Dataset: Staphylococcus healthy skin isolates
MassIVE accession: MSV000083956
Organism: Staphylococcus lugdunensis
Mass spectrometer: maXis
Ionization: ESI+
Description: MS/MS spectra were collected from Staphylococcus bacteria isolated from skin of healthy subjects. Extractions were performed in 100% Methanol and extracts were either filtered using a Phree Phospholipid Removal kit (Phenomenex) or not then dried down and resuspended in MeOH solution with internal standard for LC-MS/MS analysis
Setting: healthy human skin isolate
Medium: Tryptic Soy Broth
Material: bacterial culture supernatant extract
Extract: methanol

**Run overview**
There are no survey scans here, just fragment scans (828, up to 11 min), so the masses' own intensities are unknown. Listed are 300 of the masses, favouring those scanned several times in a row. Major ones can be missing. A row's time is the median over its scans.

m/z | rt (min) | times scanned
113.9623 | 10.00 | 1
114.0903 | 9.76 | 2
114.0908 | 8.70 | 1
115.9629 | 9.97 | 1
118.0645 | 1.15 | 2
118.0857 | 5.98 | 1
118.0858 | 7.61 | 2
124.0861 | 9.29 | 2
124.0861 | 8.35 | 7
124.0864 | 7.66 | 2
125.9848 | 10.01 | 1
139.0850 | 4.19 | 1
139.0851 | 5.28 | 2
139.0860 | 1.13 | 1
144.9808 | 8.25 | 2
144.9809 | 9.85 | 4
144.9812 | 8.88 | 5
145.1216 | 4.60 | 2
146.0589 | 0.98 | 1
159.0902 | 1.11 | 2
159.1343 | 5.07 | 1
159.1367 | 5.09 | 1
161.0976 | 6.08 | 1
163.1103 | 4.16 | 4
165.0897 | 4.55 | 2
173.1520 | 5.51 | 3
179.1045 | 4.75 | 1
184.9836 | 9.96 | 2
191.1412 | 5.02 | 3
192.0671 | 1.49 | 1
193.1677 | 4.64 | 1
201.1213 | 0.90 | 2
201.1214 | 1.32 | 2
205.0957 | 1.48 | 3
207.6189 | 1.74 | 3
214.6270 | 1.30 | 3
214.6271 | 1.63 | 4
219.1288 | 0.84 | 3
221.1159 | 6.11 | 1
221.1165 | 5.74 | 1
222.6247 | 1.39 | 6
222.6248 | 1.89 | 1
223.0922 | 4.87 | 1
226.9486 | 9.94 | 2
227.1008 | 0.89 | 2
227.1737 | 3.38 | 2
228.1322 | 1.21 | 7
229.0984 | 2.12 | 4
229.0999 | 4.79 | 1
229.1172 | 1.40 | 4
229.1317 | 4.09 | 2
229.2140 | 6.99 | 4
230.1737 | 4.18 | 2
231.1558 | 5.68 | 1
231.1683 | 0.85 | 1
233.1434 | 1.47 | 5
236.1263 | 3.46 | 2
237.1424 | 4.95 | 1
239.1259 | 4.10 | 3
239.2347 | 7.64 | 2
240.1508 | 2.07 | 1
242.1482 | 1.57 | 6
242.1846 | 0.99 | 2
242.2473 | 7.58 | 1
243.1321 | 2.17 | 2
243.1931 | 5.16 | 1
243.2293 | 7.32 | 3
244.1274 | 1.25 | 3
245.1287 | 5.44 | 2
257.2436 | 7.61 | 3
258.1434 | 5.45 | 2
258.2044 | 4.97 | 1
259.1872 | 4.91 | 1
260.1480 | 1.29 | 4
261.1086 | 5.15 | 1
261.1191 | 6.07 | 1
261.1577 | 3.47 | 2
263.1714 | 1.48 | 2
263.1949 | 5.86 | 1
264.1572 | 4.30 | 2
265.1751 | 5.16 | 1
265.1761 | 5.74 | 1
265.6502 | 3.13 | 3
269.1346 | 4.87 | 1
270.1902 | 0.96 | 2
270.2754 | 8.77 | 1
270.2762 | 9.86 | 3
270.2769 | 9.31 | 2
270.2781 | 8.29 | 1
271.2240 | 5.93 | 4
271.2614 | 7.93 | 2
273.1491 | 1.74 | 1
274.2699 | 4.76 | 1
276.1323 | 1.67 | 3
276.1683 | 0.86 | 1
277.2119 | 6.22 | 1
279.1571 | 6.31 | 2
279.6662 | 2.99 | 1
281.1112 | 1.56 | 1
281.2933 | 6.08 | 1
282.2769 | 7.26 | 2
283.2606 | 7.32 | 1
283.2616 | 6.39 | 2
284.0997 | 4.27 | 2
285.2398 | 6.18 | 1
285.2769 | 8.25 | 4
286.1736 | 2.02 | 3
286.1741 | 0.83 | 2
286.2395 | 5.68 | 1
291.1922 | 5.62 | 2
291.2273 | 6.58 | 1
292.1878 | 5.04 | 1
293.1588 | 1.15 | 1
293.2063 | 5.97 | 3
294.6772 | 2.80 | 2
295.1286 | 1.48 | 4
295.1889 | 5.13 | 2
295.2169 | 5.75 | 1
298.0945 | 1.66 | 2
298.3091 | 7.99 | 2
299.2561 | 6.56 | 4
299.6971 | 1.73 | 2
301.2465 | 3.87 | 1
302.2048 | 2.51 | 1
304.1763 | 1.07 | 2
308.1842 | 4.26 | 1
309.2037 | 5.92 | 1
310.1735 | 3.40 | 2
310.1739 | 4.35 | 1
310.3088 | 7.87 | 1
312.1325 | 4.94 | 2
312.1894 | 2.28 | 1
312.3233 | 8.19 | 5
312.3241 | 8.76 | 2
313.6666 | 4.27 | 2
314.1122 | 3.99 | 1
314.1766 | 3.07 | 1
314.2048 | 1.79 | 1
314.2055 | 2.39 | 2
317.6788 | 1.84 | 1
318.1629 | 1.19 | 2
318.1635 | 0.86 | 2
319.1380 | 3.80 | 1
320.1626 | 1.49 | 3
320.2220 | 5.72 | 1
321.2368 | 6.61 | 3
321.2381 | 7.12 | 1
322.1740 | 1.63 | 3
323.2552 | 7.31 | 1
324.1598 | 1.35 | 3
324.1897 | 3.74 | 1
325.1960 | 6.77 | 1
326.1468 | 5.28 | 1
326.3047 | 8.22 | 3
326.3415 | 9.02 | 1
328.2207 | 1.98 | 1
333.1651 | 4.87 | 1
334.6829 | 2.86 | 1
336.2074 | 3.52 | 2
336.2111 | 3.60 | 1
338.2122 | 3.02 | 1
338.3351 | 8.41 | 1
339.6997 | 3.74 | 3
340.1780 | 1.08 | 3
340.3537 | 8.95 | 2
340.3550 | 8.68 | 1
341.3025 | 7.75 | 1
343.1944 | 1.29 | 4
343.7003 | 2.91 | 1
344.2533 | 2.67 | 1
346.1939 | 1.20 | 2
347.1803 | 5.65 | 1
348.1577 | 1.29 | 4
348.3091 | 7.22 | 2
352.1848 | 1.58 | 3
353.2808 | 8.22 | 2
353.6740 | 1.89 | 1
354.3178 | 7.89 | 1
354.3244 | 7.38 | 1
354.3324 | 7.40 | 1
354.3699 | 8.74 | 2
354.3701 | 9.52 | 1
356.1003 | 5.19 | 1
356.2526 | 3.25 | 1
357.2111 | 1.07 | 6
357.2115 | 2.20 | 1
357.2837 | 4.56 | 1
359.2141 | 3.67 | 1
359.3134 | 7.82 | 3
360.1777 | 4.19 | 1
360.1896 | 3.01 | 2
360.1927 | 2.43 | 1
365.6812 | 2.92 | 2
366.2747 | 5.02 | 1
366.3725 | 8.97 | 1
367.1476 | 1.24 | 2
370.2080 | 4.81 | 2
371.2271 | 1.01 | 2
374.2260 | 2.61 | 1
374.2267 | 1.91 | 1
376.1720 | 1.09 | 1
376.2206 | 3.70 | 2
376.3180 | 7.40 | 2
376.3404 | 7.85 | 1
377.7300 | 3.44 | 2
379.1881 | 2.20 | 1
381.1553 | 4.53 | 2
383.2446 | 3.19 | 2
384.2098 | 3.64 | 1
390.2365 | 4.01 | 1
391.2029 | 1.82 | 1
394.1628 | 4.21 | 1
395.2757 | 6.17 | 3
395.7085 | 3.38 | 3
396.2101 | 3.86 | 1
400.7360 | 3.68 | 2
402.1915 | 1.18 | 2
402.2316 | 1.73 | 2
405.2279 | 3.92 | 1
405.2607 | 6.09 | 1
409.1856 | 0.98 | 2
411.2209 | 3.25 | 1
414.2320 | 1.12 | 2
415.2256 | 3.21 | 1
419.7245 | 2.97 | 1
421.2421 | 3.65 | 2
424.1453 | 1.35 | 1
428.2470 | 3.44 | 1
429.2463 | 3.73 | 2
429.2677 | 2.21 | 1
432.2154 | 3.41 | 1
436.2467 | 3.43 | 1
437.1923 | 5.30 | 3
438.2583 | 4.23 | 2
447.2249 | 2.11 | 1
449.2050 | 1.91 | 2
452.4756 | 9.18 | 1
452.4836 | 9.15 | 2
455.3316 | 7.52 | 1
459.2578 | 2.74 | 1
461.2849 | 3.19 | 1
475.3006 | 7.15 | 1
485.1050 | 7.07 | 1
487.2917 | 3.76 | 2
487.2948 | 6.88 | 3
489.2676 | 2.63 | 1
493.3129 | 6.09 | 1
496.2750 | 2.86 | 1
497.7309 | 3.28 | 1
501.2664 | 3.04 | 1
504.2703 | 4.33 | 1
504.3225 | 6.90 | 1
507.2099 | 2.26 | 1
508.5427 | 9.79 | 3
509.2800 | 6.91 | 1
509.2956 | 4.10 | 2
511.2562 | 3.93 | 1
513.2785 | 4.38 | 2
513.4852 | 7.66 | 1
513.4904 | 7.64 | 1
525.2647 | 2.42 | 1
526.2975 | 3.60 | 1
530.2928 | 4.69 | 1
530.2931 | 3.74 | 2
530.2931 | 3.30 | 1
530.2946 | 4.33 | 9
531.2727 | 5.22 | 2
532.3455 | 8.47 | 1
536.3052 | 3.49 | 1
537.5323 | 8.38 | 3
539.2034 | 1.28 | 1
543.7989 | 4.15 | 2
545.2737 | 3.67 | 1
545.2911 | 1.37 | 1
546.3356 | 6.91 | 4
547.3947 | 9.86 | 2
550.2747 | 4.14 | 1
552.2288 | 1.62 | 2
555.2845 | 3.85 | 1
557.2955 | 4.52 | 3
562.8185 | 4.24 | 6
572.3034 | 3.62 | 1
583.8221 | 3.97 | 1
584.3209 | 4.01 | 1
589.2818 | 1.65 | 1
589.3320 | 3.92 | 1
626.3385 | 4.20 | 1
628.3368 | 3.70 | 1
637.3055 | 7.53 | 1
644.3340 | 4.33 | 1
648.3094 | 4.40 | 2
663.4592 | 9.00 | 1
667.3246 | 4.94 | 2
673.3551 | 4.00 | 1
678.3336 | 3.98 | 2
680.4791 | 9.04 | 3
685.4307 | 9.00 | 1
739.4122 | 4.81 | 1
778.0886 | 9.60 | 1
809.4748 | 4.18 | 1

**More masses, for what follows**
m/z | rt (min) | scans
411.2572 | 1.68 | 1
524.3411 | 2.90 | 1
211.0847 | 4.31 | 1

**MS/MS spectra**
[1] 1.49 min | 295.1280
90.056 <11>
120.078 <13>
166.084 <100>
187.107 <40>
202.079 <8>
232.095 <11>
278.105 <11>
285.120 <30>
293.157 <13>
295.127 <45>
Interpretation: Tentatively Glutamylphenylalanine, NC(CCC(=O)NC(Cc1ccccc1)C(=O)O)C(=O)O (C14H18N2O5, [M+H]+). (p = 0.58). Likely class: Carboxylic acids and derivatives.
Annotated peaks:
- 90.056 = C3H8NO2+
- 187.107 = C8H15N2O3+
- 232.095 = C13H14NO3+
- 295.127 = C14H19N2O5+ precursor
Possible structures for C14H18N2O5 [M+H]+ (probability):
- Glutamylphenylalanine, NC(CCC(=O)NC(Cc1ccccc1)C(=O)O)C(=O)O, p=58%
- none of these, p=42%

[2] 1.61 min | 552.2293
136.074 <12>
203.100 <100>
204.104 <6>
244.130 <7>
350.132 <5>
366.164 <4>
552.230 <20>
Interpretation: Tentatively CC(NC(=O)C(N)CC(=O)O)C(=O)NC(Cc1ccc(O)cc1)C(=O)N1CCCC1C(=O)NC(CO)C(=O)O or a related isomer (C24H33N5O10, [M+H]+). (p = 0.52) Likely class: Polypeptides.

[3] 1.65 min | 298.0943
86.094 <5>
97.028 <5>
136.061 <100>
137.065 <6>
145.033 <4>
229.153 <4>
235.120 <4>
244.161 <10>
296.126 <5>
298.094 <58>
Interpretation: Tentatively 5'-methylthioadenosine, CSCC1OC(n2cnc3c(N)ncnc32)C(O)C1O or a related isomer (C11H15N5O3S, [M+H]+). (p = 0.68). Likely class: 5'-deoxyribonucleosides.
Annotated peaks:
- 97.028 = C5H5O2+
- 136.061 = C5H6N5+
- 298.094 = C11H16N5O3S+ precursor
Possible structures for C11H15N5O3S [M+H]+ (probability):
- 5'-methylthioadenosine, CSCC1OC(n2cnc3c(N)ncnc32)C(O)C1O, p=35%
- CSC1C(O)C(CO)OC1n1cnc2c(N)ncnc21, p=10%
- none of these, p=55%

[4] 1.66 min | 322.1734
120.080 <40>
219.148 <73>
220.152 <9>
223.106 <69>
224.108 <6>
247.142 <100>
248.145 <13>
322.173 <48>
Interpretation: [M+H]+ of C16H23N3O4; probably Val-Phe-Gly, CC(C)C(N)C(=O)NC(Cc1ccccc1)C(=O)NCC(=O)O or a near isomer. (p = 0.77). Likely class: Polypeptides.
Annotated peaks:
- 120.080 = C8H10N+
- 219.148 = C13H19N2O+
- 223.106 = C11H15N2O3+
- 247.142 = C14H19N2O2+
- 322.173 = C16H24N3O4+ precursor

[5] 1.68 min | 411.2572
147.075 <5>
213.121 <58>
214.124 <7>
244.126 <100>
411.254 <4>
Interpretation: [M+H]+ of C20H34N4O5; probably CC(C)C(N)C(=O)NC(C(=O)N1CCCC1C(=O)N1CCCC1C(=O)O)C(C)C or a near isomer. (p = 0.74). Likely class: Polypeptides.
Annotated peaks:
- 147.075 = C5H11N2O3+
- 244.126 = C10H18N3O4+

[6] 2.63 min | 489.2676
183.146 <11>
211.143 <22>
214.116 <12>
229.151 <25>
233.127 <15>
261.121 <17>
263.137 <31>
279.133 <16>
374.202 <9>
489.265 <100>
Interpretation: Tentatively CC(C)CC(N)C(=O)N1CCCC1C(=O)NC(Cc1ccc(O)cc1)C(=O)N1CCCC1C(=O)O or a related isomer (C25H36N4O6, [M+H]+). (p = 0.52). Likely class: Polypeptides.
Annotated peaks:
- 211.143 = C11H19N2O2+
- 214.116 = C9H16N3O3+
- 233.127 = C13H17N2O2+
- 279.133 = C14H19N2O4+
- 374.202 = C20H28N3O4+
- 489.265 = C25H37N4O6+ precursor
Possible structures for C25H36N4O6 [M+H]+ (probability):
- CC(C)CC(N)C(=O)N1CCCC1C(=O)NC(Cc1ccc(O)cc1)C(=O)N1CCCC1C(=O)O, p=13%
- CCC(C)C(N)C(=O)N1CCCC1C(=O)NC(Cc1ccc(O)cc1)C(=O)N1CCCC1C(=O)O (in silico), p=5%
- none of these, p=82%

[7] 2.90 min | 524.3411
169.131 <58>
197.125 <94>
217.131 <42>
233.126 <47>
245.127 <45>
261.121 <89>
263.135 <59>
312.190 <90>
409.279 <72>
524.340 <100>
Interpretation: Tentatively CC(C)CC(NC(=O)C(N)C(C)C)C(=O)N1CCCC1C(=O)NC(C(=O)N1CCCC1C(=O)O)C(C)C or a related isomer (C26H45N5O6, [M+H]+). (p = 0.50). Likely class: Polypeptides.
Annotated peaks:
- 197.125 = C5H17N4O4+
- 263.135 = C9H19N4O5+
- 409.279 = C21H37N4O4+
- 524.340 = C26H46N5O6+ precursor

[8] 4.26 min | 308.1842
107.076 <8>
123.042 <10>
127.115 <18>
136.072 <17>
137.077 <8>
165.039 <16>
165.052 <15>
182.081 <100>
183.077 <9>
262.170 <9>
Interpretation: [M+H]+ of C17H25NO4; probably Tyr-C8:0, CCCCCCCC(=O)NC(Cc1ccc(O)cc1)C(=O)O or a near isomer. This scan alone may not settle the call. (p = 0.71).
Annotated peaks:
- 182.081 = C9H12NO3+
Possible structures for C17H25NO4 [M+H]+ (probability):
- Tyr-C8:0, CCCCCCCC(=O)NC(Cc1ccc(O)cc1)C(=O)O, p=42%
- CCCCCCCC(=O)NC(Cc1cccc(O)c1)C(=O)O (in silico), p=3%
- none of these, p=55%

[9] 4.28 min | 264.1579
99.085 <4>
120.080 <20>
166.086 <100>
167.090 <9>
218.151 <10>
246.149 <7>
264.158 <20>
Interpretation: C15H21NO3, [M+H]+: Phe-C6:0 or an isomer (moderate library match). CCCCCC(=O)NC(Cc1ccccc1)C(=O)O.
Annotated peaks:
- 120.080 = C8H10N+
- 166.086 = C9H12NO2+
- 218.151 = C14H20NO+
- 264.158 = C15H22NO3+ precursor

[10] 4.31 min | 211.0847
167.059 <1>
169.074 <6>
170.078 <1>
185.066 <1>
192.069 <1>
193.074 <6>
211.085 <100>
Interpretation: 1-acetyl beta carboline, C13H10N2O, [M+H]+, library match (level 2). SMILES CC(=O)c1nccc2c1[nH]c1ccccc12. (Harmala alkaloids).
Annotated peaks:
- 167.059 = C11H7N2+
- 169.074 = C11H9N2+
- 193.074 = C13H9N2+
- 211.085 = C13H11N2O+ precursor

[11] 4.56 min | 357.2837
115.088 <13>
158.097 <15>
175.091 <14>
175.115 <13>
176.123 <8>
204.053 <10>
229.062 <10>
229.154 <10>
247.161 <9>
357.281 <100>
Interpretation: Tentatively Arg-C12:0, CCCCCCCCCCCC(=O)NC(CCCNC(=N)N)C(=O)O or a related isomer (C18H36N4O3, [M+H]+).

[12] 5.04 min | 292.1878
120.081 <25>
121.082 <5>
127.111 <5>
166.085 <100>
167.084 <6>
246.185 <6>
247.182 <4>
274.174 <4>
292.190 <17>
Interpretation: Tentatively Phe-C8:0, CCCCCCCC(=O)NC(Cc1ccccc1)C(=O)O (C17H25NO3, [M+H]+). (p = 0.54). Likely class: Carboxylic acids and derivatives.
Annotated peaks:
- 120.081 = C8H10N+
- 127.111 = C8H15O+
- 166.085 = C9H12NO2+
- 246.185 = C16H24NO+
- 292.190 = C17H26NO3+ precursor
Possible structures for C17H25NO3 [M+H]+ (probability):
- Phe-C8:0, CCCCCCCC(=O)NC(Cc1ccccc1)C(=O)O, p=54%
- none of these, p=46%

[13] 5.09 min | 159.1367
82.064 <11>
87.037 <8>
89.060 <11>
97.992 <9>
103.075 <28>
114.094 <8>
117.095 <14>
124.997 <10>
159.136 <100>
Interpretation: Tentatively Methyl n-octanoate, CCCCCCCC(=O)OC (C9H18O2, [M+H]+).

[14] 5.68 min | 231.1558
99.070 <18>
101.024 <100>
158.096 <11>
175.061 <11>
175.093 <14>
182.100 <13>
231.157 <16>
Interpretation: [M+H]+ of C12H22O4, probably Dibutyl succinate, CCCCOC(=O)CCC(=O)OCCCC. (p = 0.73). Likely class: Fatty Acyls. This scan alone may not settle the call.
Annotated peaks:
- 101.024 = C4H5O3+
- 231.157 = C12H23O4+ precursor
Possible structures for C12H22O4 [M+H]+ (probability):
- Dibutyl succinate, CCCCOC(=O)CCC(=O)OCCCC, p=73%
- none of these, p=27%

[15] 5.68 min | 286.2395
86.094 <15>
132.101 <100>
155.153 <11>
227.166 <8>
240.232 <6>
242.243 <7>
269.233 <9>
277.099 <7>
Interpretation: Tentatively 2-(decanoylamino)hexanoic acid, CCCCCCCCCC(=O)NC(CCCC)C(=O)O or a related isomer (C16H31NO3, [M+H]+). (p = 0.50). Likely class: Carboxylic acids and derivatives.
Annotated peaks:
- 132.101 = C6H14NO2+
- 227.166 = C13H23O3+
- 240.232 = C15H30NO+

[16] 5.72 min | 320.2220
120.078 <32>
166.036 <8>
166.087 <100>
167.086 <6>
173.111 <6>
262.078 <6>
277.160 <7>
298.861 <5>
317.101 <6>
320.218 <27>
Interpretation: [M+H]+ of C19H29NO3, probably Phe-C10:0, CCCCCCCCCC(=O)NC(Cc1ccccc1)C(=O)O. (p = 0.75). Likely class: Carboxylic acids and derivatives.
Annotated peaks:
- 166.087 = C9H12NO2+
- 167.086 = C13H11+
- 320.218 = C19H30NO3+ precursor
Possible structures for C19H29NO3 [M+H]+ (probability):
- Phe-C10:0, CCCCCCCCCC(=O)NC(Cc1ccccc1)C(=O)O, p=75%
- none of these, p=25%

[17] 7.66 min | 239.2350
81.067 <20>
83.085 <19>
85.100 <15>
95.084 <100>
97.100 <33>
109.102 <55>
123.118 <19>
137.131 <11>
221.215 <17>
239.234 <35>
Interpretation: Tentatively Palmitic acid, CCCCCCCCCCCCCCCC(=O)O or a related isomer (C16H32O2, [M+H-H2O]+). (p = 0.54).
Annotated peaks:
- 83.085 = C6H11+
- 85.100 = C6H13+
- 95.084 = C7H11+
- 97.100 = C7H13+
- 109.102 = C8H13+
- 123.118 = C9H15+
- 137.131 = C10H17+
- 239.234 = C16H31O+ precursor
Possible structures for C16H32O2 [M+H-H2O]+ (probability):
- Palmitic acid, CCCCCCCCCCCCCCCC(=O)O, p=49%
- none of these, p=51%

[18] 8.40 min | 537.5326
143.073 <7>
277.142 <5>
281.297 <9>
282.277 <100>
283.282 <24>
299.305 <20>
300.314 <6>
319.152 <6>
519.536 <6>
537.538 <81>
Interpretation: Tentatively N-[2-(hexadecanoylamino)ethyl]hexadecanamide, CCCCCCCCCCCCCCCC(=O)NCCNC(=O)CCCCCCCCCCCCCCC or a related isomer (C34H68N2O2, [M+H]+). (p = 0.65). Likely class: Fatty Acyls.
Annotated peaks:
- 281.297 = C18H37N2+
- 282.277 = C18H36NO+
- 299.305 = C18H39N2O+
- 537.538 = C34H69N2O2+ precursor

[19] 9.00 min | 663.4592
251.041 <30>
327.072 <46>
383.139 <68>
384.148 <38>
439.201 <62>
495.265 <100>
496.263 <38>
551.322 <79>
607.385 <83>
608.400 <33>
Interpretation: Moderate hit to Tris(2,4-di-tert-butylphenyl)phosphate, CC(C)(C)c1cc(C(C)(C)C)ccc1OP(=O)(Oc1ccc(C(C)(C)C)cc1C(C)(C)C)Oc1ccc(C(C)(C)C)cc1C(C)(C)C; C42H63O4P as [M+H]+. The formula is firmer than the structure. Compound class: Organic acids and derivatives > Organic phosphoric acids and derivatives.
Annotated peaks:
- 383.139 = C22H24O4P+
- 439.201 = C26H32O4P+
- 495.265 = C30H40O4P+

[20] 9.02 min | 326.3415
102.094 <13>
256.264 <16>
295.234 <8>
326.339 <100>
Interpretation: [M+H]+ of C21H43NO; probably amylamine-C16:0, CCCCCCCCCCCCCCCC(=O)NCCCCC or a near isomer.

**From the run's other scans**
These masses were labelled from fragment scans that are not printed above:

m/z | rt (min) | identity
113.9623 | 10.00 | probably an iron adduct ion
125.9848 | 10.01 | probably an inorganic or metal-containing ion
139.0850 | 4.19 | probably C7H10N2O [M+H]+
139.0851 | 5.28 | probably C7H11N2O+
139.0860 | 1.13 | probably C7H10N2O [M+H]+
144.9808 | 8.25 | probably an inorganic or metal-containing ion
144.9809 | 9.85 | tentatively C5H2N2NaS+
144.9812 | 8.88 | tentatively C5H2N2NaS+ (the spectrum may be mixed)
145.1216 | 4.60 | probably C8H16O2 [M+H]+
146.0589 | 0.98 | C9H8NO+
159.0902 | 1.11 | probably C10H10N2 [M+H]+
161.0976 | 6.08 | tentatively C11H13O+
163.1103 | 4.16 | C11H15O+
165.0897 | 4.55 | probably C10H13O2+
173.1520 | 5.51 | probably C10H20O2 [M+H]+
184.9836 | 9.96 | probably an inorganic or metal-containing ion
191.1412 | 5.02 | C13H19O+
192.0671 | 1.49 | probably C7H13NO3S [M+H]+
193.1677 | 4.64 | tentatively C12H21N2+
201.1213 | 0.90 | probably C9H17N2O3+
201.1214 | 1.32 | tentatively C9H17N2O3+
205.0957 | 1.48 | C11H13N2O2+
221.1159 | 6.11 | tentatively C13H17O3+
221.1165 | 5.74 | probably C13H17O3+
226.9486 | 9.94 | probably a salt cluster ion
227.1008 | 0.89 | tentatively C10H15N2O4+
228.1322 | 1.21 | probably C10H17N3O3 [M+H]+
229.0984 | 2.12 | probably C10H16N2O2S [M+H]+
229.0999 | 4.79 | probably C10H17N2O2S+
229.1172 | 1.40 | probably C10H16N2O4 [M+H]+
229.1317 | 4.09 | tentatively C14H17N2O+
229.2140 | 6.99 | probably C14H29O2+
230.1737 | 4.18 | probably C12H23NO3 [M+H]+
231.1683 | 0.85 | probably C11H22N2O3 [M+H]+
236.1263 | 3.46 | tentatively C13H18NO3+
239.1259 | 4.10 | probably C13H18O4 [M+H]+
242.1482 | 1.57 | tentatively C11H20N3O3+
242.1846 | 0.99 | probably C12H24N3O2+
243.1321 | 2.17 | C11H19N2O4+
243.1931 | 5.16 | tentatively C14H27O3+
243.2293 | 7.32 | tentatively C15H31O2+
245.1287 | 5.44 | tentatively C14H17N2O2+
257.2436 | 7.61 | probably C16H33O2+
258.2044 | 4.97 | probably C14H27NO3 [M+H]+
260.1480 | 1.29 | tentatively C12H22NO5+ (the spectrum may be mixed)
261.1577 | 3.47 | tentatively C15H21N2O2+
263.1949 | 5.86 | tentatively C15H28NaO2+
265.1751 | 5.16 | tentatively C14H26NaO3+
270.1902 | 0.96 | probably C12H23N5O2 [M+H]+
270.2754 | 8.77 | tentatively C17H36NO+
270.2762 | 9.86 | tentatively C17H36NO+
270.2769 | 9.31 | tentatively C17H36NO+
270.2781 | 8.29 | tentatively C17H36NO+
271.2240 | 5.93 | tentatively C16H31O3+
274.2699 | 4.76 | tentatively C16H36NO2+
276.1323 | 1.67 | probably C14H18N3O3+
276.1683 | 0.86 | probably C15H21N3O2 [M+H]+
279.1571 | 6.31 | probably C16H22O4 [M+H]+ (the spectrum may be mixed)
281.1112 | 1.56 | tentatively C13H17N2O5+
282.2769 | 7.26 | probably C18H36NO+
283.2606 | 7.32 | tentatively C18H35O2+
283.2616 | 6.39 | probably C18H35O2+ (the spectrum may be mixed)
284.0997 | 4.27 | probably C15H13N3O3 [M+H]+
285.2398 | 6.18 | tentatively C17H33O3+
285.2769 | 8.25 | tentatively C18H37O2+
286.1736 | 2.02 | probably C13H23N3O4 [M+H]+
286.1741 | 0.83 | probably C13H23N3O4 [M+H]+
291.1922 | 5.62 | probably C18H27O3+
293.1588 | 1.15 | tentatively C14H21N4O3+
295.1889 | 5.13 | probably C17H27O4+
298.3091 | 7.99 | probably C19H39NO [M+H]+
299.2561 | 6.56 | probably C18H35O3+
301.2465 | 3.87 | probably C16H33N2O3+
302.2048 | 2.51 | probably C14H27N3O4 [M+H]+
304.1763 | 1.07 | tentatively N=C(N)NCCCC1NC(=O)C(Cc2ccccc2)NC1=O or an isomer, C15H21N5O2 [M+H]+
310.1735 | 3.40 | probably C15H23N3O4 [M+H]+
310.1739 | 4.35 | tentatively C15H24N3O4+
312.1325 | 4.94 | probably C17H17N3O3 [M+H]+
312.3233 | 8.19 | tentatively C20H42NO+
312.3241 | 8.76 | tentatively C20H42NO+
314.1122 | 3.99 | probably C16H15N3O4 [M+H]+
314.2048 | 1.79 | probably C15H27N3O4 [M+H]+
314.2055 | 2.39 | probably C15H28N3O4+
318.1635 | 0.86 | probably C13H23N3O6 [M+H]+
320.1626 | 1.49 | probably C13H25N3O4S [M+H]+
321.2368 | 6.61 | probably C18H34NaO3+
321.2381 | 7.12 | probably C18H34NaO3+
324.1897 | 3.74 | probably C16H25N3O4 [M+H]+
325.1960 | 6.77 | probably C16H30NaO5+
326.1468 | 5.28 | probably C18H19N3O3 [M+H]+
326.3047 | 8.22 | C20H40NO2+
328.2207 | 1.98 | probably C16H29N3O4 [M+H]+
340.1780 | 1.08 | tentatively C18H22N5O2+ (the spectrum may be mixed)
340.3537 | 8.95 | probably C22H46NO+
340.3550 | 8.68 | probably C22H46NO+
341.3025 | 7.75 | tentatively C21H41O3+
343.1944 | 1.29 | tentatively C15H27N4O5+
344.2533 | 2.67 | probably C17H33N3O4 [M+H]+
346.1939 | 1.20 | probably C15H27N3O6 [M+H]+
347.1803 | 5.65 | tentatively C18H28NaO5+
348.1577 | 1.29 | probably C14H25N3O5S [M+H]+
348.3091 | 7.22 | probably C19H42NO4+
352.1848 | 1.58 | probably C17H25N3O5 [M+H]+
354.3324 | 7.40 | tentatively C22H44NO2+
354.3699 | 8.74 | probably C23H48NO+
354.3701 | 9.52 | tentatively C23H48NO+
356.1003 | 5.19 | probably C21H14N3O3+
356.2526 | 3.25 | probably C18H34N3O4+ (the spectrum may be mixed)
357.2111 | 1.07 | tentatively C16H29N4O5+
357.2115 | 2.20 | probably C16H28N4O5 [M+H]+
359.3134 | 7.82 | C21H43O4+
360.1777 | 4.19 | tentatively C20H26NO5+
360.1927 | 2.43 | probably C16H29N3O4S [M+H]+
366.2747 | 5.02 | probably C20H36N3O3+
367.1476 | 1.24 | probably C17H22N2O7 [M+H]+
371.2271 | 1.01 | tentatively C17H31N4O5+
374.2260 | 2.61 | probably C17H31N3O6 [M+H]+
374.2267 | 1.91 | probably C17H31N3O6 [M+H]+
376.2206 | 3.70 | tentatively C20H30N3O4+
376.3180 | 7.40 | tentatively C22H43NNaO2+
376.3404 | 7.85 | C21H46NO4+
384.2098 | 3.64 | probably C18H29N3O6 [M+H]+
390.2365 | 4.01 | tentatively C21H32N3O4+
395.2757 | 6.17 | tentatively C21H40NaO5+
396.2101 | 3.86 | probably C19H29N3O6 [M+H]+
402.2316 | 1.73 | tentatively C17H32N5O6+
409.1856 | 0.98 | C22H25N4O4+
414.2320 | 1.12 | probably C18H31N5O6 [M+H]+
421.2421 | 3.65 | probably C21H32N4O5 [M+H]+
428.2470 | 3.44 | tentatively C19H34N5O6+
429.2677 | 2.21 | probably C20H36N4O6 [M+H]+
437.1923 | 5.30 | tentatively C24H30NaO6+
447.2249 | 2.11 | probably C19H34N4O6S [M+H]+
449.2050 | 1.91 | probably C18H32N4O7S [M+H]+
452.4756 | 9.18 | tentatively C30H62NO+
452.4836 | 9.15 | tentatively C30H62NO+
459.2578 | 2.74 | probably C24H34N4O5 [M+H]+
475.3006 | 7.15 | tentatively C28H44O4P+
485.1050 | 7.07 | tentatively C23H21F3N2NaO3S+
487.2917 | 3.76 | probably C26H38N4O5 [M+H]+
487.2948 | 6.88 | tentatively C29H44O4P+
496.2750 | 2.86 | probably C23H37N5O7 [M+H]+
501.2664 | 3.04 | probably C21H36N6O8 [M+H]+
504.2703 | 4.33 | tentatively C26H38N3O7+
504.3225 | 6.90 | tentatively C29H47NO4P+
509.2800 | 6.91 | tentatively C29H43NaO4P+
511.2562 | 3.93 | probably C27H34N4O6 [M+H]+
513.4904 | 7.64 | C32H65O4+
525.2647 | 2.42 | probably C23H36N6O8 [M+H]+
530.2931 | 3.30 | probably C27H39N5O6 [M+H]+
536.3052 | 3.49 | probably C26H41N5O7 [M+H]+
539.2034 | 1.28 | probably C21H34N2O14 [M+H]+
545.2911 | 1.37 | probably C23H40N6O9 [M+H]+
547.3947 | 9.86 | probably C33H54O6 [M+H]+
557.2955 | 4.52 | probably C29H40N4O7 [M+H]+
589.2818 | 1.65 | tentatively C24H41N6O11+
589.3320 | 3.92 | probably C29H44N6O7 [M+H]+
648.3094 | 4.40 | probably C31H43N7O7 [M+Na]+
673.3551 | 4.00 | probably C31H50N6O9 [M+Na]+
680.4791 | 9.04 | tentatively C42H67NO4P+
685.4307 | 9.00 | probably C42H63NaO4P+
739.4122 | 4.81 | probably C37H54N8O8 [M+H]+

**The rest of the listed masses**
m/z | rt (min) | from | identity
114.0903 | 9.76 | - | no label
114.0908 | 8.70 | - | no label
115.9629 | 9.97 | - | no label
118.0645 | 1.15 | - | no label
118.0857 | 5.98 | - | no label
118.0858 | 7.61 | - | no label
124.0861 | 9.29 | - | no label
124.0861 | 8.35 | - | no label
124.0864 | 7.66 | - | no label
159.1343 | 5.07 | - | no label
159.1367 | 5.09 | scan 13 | tentatively Methyl n-octanoate, C9H18O2 [M+H]+
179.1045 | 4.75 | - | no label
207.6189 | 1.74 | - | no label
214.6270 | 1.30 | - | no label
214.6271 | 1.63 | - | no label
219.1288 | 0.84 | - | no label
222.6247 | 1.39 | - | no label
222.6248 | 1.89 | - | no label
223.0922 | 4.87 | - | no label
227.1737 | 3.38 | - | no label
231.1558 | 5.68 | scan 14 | likely Dibutyl succinate, C12H22O4 [M+H]+, usually a lab contaminant
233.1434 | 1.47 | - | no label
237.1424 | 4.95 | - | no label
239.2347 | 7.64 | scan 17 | tentatively Palmitic acid or an isomer, C16H32O2 [M+H-H2O]+
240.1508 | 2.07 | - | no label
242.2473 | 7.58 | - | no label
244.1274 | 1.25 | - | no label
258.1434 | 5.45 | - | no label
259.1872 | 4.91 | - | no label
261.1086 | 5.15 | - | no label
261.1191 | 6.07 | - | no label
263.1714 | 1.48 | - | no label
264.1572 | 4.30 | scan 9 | tentatively Phe-C6:0 or an isomer, C15H21NO3 [M+H]+
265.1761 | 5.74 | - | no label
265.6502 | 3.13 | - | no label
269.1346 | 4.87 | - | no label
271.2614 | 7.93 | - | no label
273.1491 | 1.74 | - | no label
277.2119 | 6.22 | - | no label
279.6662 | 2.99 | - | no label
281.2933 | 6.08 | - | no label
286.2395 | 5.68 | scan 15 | tentatively 2-(decanoylamino)hexanoic acid or an isomer, C16H31NO3 [M+H]+
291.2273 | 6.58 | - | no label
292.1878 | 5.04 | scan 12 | tentatively Phe-C8:0, C17H25NO3 [M+H]+
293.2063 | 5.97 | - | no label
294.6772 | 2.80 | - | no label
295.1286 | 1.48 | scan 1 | tentatively Glutamylphenylalanine, C14H18N2O5 [M+H]+
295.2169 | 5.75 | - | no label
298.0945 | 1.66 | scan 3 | tentatively 5'-methylthioadenosine or an isomer, C11H15N5O3S [M+H]+
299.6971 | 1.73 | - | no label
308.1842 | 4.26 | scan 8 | likely Tyr-C8:0 or an isomer, C17H25NO4 [M+H]+
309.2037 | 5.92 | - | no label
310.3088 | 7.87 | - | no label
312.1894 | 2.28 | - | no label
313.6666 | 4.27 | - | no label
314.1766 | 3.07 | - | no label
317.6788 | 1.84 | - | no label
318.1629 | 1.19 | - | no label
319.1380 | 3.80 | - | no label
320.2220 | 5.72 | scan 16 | likely Phe-C10:0, C19H29NO3 [M+H]+
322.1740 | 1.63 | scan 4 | likely Val-Phe-Gly or an isomer, C16H23N3O4 [M+H]+
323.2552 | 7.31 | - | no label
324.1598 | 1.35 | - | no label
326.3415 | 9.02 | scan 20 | likely amylamine-C16:0 or an isomer, C21H43NO [M+H]+, usually a lab contaminant
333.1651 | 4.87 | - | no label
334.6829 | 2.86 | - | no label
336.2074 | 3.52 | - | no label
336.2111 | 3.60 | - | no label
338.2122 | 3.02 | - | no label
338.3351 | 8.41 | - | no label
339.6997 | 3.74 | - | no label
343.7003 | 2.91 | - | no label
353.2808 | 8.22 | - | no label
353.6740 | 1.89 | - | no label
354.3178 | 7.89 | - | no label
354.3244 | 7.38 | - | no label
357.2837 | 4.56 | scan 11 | tentatively Arg-C12:0 or an isomer, C18H36N4O3 [M+H]+
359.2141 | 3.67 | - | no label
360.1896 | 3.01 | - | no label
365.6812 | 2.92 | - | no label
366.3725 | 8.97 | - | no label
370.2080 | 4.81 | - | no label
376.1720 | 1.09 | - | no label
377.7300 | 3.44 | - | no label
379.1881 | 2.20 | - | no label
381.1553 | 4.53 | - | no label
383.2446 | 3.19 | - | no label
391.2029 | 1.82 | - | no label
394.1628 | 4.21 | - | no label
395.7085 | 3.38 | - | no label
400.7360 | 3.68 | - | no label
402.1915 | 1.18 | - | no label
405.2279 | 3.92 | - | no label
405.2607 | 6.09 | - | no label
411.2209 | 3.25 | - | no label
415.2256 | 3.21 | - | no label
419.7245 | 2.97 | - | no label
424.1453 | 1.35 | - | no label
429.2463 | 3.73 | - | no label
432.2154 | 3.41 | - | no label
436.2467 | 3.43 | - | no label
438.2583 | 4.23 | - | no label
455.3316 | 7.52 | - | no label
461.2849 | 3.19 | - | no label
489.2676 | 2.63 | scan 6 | tentatively CC(C)CC(N)C(=O)N1CCCC1C(=O)NC(Cc1ccc(O)cc1)C(=O)N1CCCC1C(=O)O or an isomer, C25H36N4O6 [M+H]+
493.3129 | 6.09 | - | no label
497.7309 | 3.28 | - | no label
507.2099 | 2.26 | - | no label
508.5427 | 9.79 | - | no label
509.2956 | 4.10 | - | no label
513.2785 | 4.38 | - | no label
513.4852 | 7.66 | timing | probably [2M+H]+ of the molecule that gives 239.2347 (tentatively Palmitic acid or an isomer)
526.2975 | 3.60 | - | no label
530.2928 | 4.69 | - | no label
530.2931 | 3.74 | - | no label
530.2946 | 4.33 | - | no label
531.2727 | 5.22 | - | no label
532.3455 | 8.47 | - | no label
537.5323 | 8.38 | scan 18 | tentatively N-[2-(hexadecanoylamino)ethyl]hexadecanamide or an isomer, C34H68N2O2 [M+H]+, usually a lab contaminant
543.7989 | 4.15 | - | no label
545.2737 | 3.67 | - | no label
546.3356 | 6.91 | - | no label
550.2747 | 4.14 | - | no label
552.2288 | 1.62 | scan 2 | tentatively CC(NC(=O)C(N)CC(=O)O)C(=O)NC(Cc1ccc(O)cc1)C(=O)N1CCCC1C(=O)NC(CO)C(=O)O or an isomer, C24H33N5O10 [M+H]+
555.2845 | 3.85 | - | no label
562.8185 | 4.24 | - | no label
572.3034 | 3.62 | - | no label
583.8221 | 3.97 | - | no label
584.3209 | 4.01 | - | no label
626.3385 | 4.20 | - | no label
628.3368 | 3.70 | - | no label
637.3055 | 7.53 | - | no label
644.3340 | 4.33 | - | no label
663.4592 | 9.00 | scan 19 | tentatively Tris(2,4-di-tert-butylphenyl)phosphate or an isomer, C42H63O4P [M+H]+, usually a lab contaminant
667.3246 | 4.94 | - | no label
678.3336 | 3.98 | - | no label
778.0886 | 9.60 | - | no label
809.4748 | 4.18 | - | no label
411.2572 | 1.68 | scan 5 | likely CC(C)C(N)C(=O)NC(C(=O)N1CCCC1C(=O)N1CCCC1C(=O)O)C(C)C or an isomer, C20H34N4O5 [M+H]+
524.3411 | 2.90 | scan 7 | tentatively CC(C)CC(NC(=O)C(N)C(C)C)C(=O)N1CCCC1C(=O)NC(C(=O)N1CCCC1C(=O)O)C(C)C or an isomer, C26H45N5O6 [M+H]+
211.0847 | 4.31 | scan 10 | putatively 1-acetyl beta carboline, C13H10N2O [M+H]+

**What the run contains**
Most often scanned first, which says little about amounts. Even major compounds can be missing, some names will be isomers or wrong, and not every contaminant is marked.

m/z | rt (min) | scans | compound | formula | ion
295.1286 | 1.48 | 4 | tentatively Glutamylphenylalanine | C14H18N2O5 | [M+H]+
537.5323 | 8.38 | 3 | tentatively N-[2-(hexadecanoylamino)ethyl]hexadecanamide or an isomer, usually a lab contaminant | C34H68N2O2 | [M+H]+
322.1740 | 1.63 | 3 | likely Val-Phe-Gly or an isomer | C16H23N3O4 | [M+H]+
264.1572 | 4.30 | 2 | tentatively Phe-C6:0 or an isomer | C15H21NO3 | [M+H]+
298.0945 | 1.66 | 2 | tentatively 5'-methylthioadenosine or an isomer | C11H15N5O3S | [M+H]+
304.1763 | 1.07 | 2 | tentatively N=C(N)NCCCC1NC(=O)C(Cc2ccccc2)NC1=O or an isomer | C15H21N5O2 | [M+H]+
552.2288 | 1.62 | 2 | tentatively CC(NC(=O)C(N)CC(=O)O)C(=O)NC(Cc1ccc(O)cc1)C(=O)N1CCCC1C(=O)NC(CO)C(=O)O or an isomer | C24H33N5O10 | [M+H]+
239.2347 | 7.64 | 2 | tentatively Palmitic acid or an isomer | C16H32O2 | [M+H-H2O]+
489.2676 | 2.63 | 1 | tentatively CC(C)CC(N)C(=O)N1CCCC1C(=O)NC(Cc1ccc(O)cc1)C(=O)N1CCCC1C(=O)O or an isomer | C25H36N4O6 | [M+H]+
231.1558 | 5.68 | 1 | likely Dibutyl succinate, usually a lab contaminant | C12H22O4 | [M+H]+
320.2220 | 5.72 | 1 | likely Phe-C10:0 | C19H29NO3 | [M+H]+
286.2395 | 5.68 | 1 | tentatively 2-(decanoylamino)hexanoic acid or an isomer | C16H31NO3 | [M+H]+
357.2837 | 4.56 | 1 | tentatively Arg-C12:0 or an isomer | C18H36N4O3 | [M+H]+
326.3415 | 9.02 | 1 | likely amylamine-C16:0 or an isomer, usually a lab contaminant | C21H43NO | [M+H]+
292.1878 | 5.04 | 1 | tentatively Phe-C8:0 | C17H25NO3 | [M+H]+
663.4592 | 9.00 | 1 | tentatively Tris(2,4-di-tert-butylphenyl)phosphate or an isomer, usually a lab contaminant | C42H63O4P | [M+H]+
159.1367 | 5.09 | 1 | tentatively Methyl n-octanoate | C9H18O2 | [M+H]+
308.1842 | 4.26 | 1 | likely Tyr-C8:0 or an isomer | C17H25NO4 | [M+H]+
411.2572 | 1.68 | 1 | likely CC(C)C(N)C(=O)NC(C(=O)N1CCCC1C(=O)N1CCCC1C(=O)O)C(C)C or an isomer | C20H34N4O5 | [M+H]+
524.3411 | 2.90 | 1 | tentatively CC(C)CC(NC(=O)C(N)C(C)C)C(=O)N1CCCC1C(=O)NC(C(=O)N1CCCC1C(=O)O)C(C)C or an isomer | C26H45N5O6 | [M+H]+
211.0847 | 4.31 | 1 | putatively 1-acetyl beta carboline | C13H10N2O | [M+H]+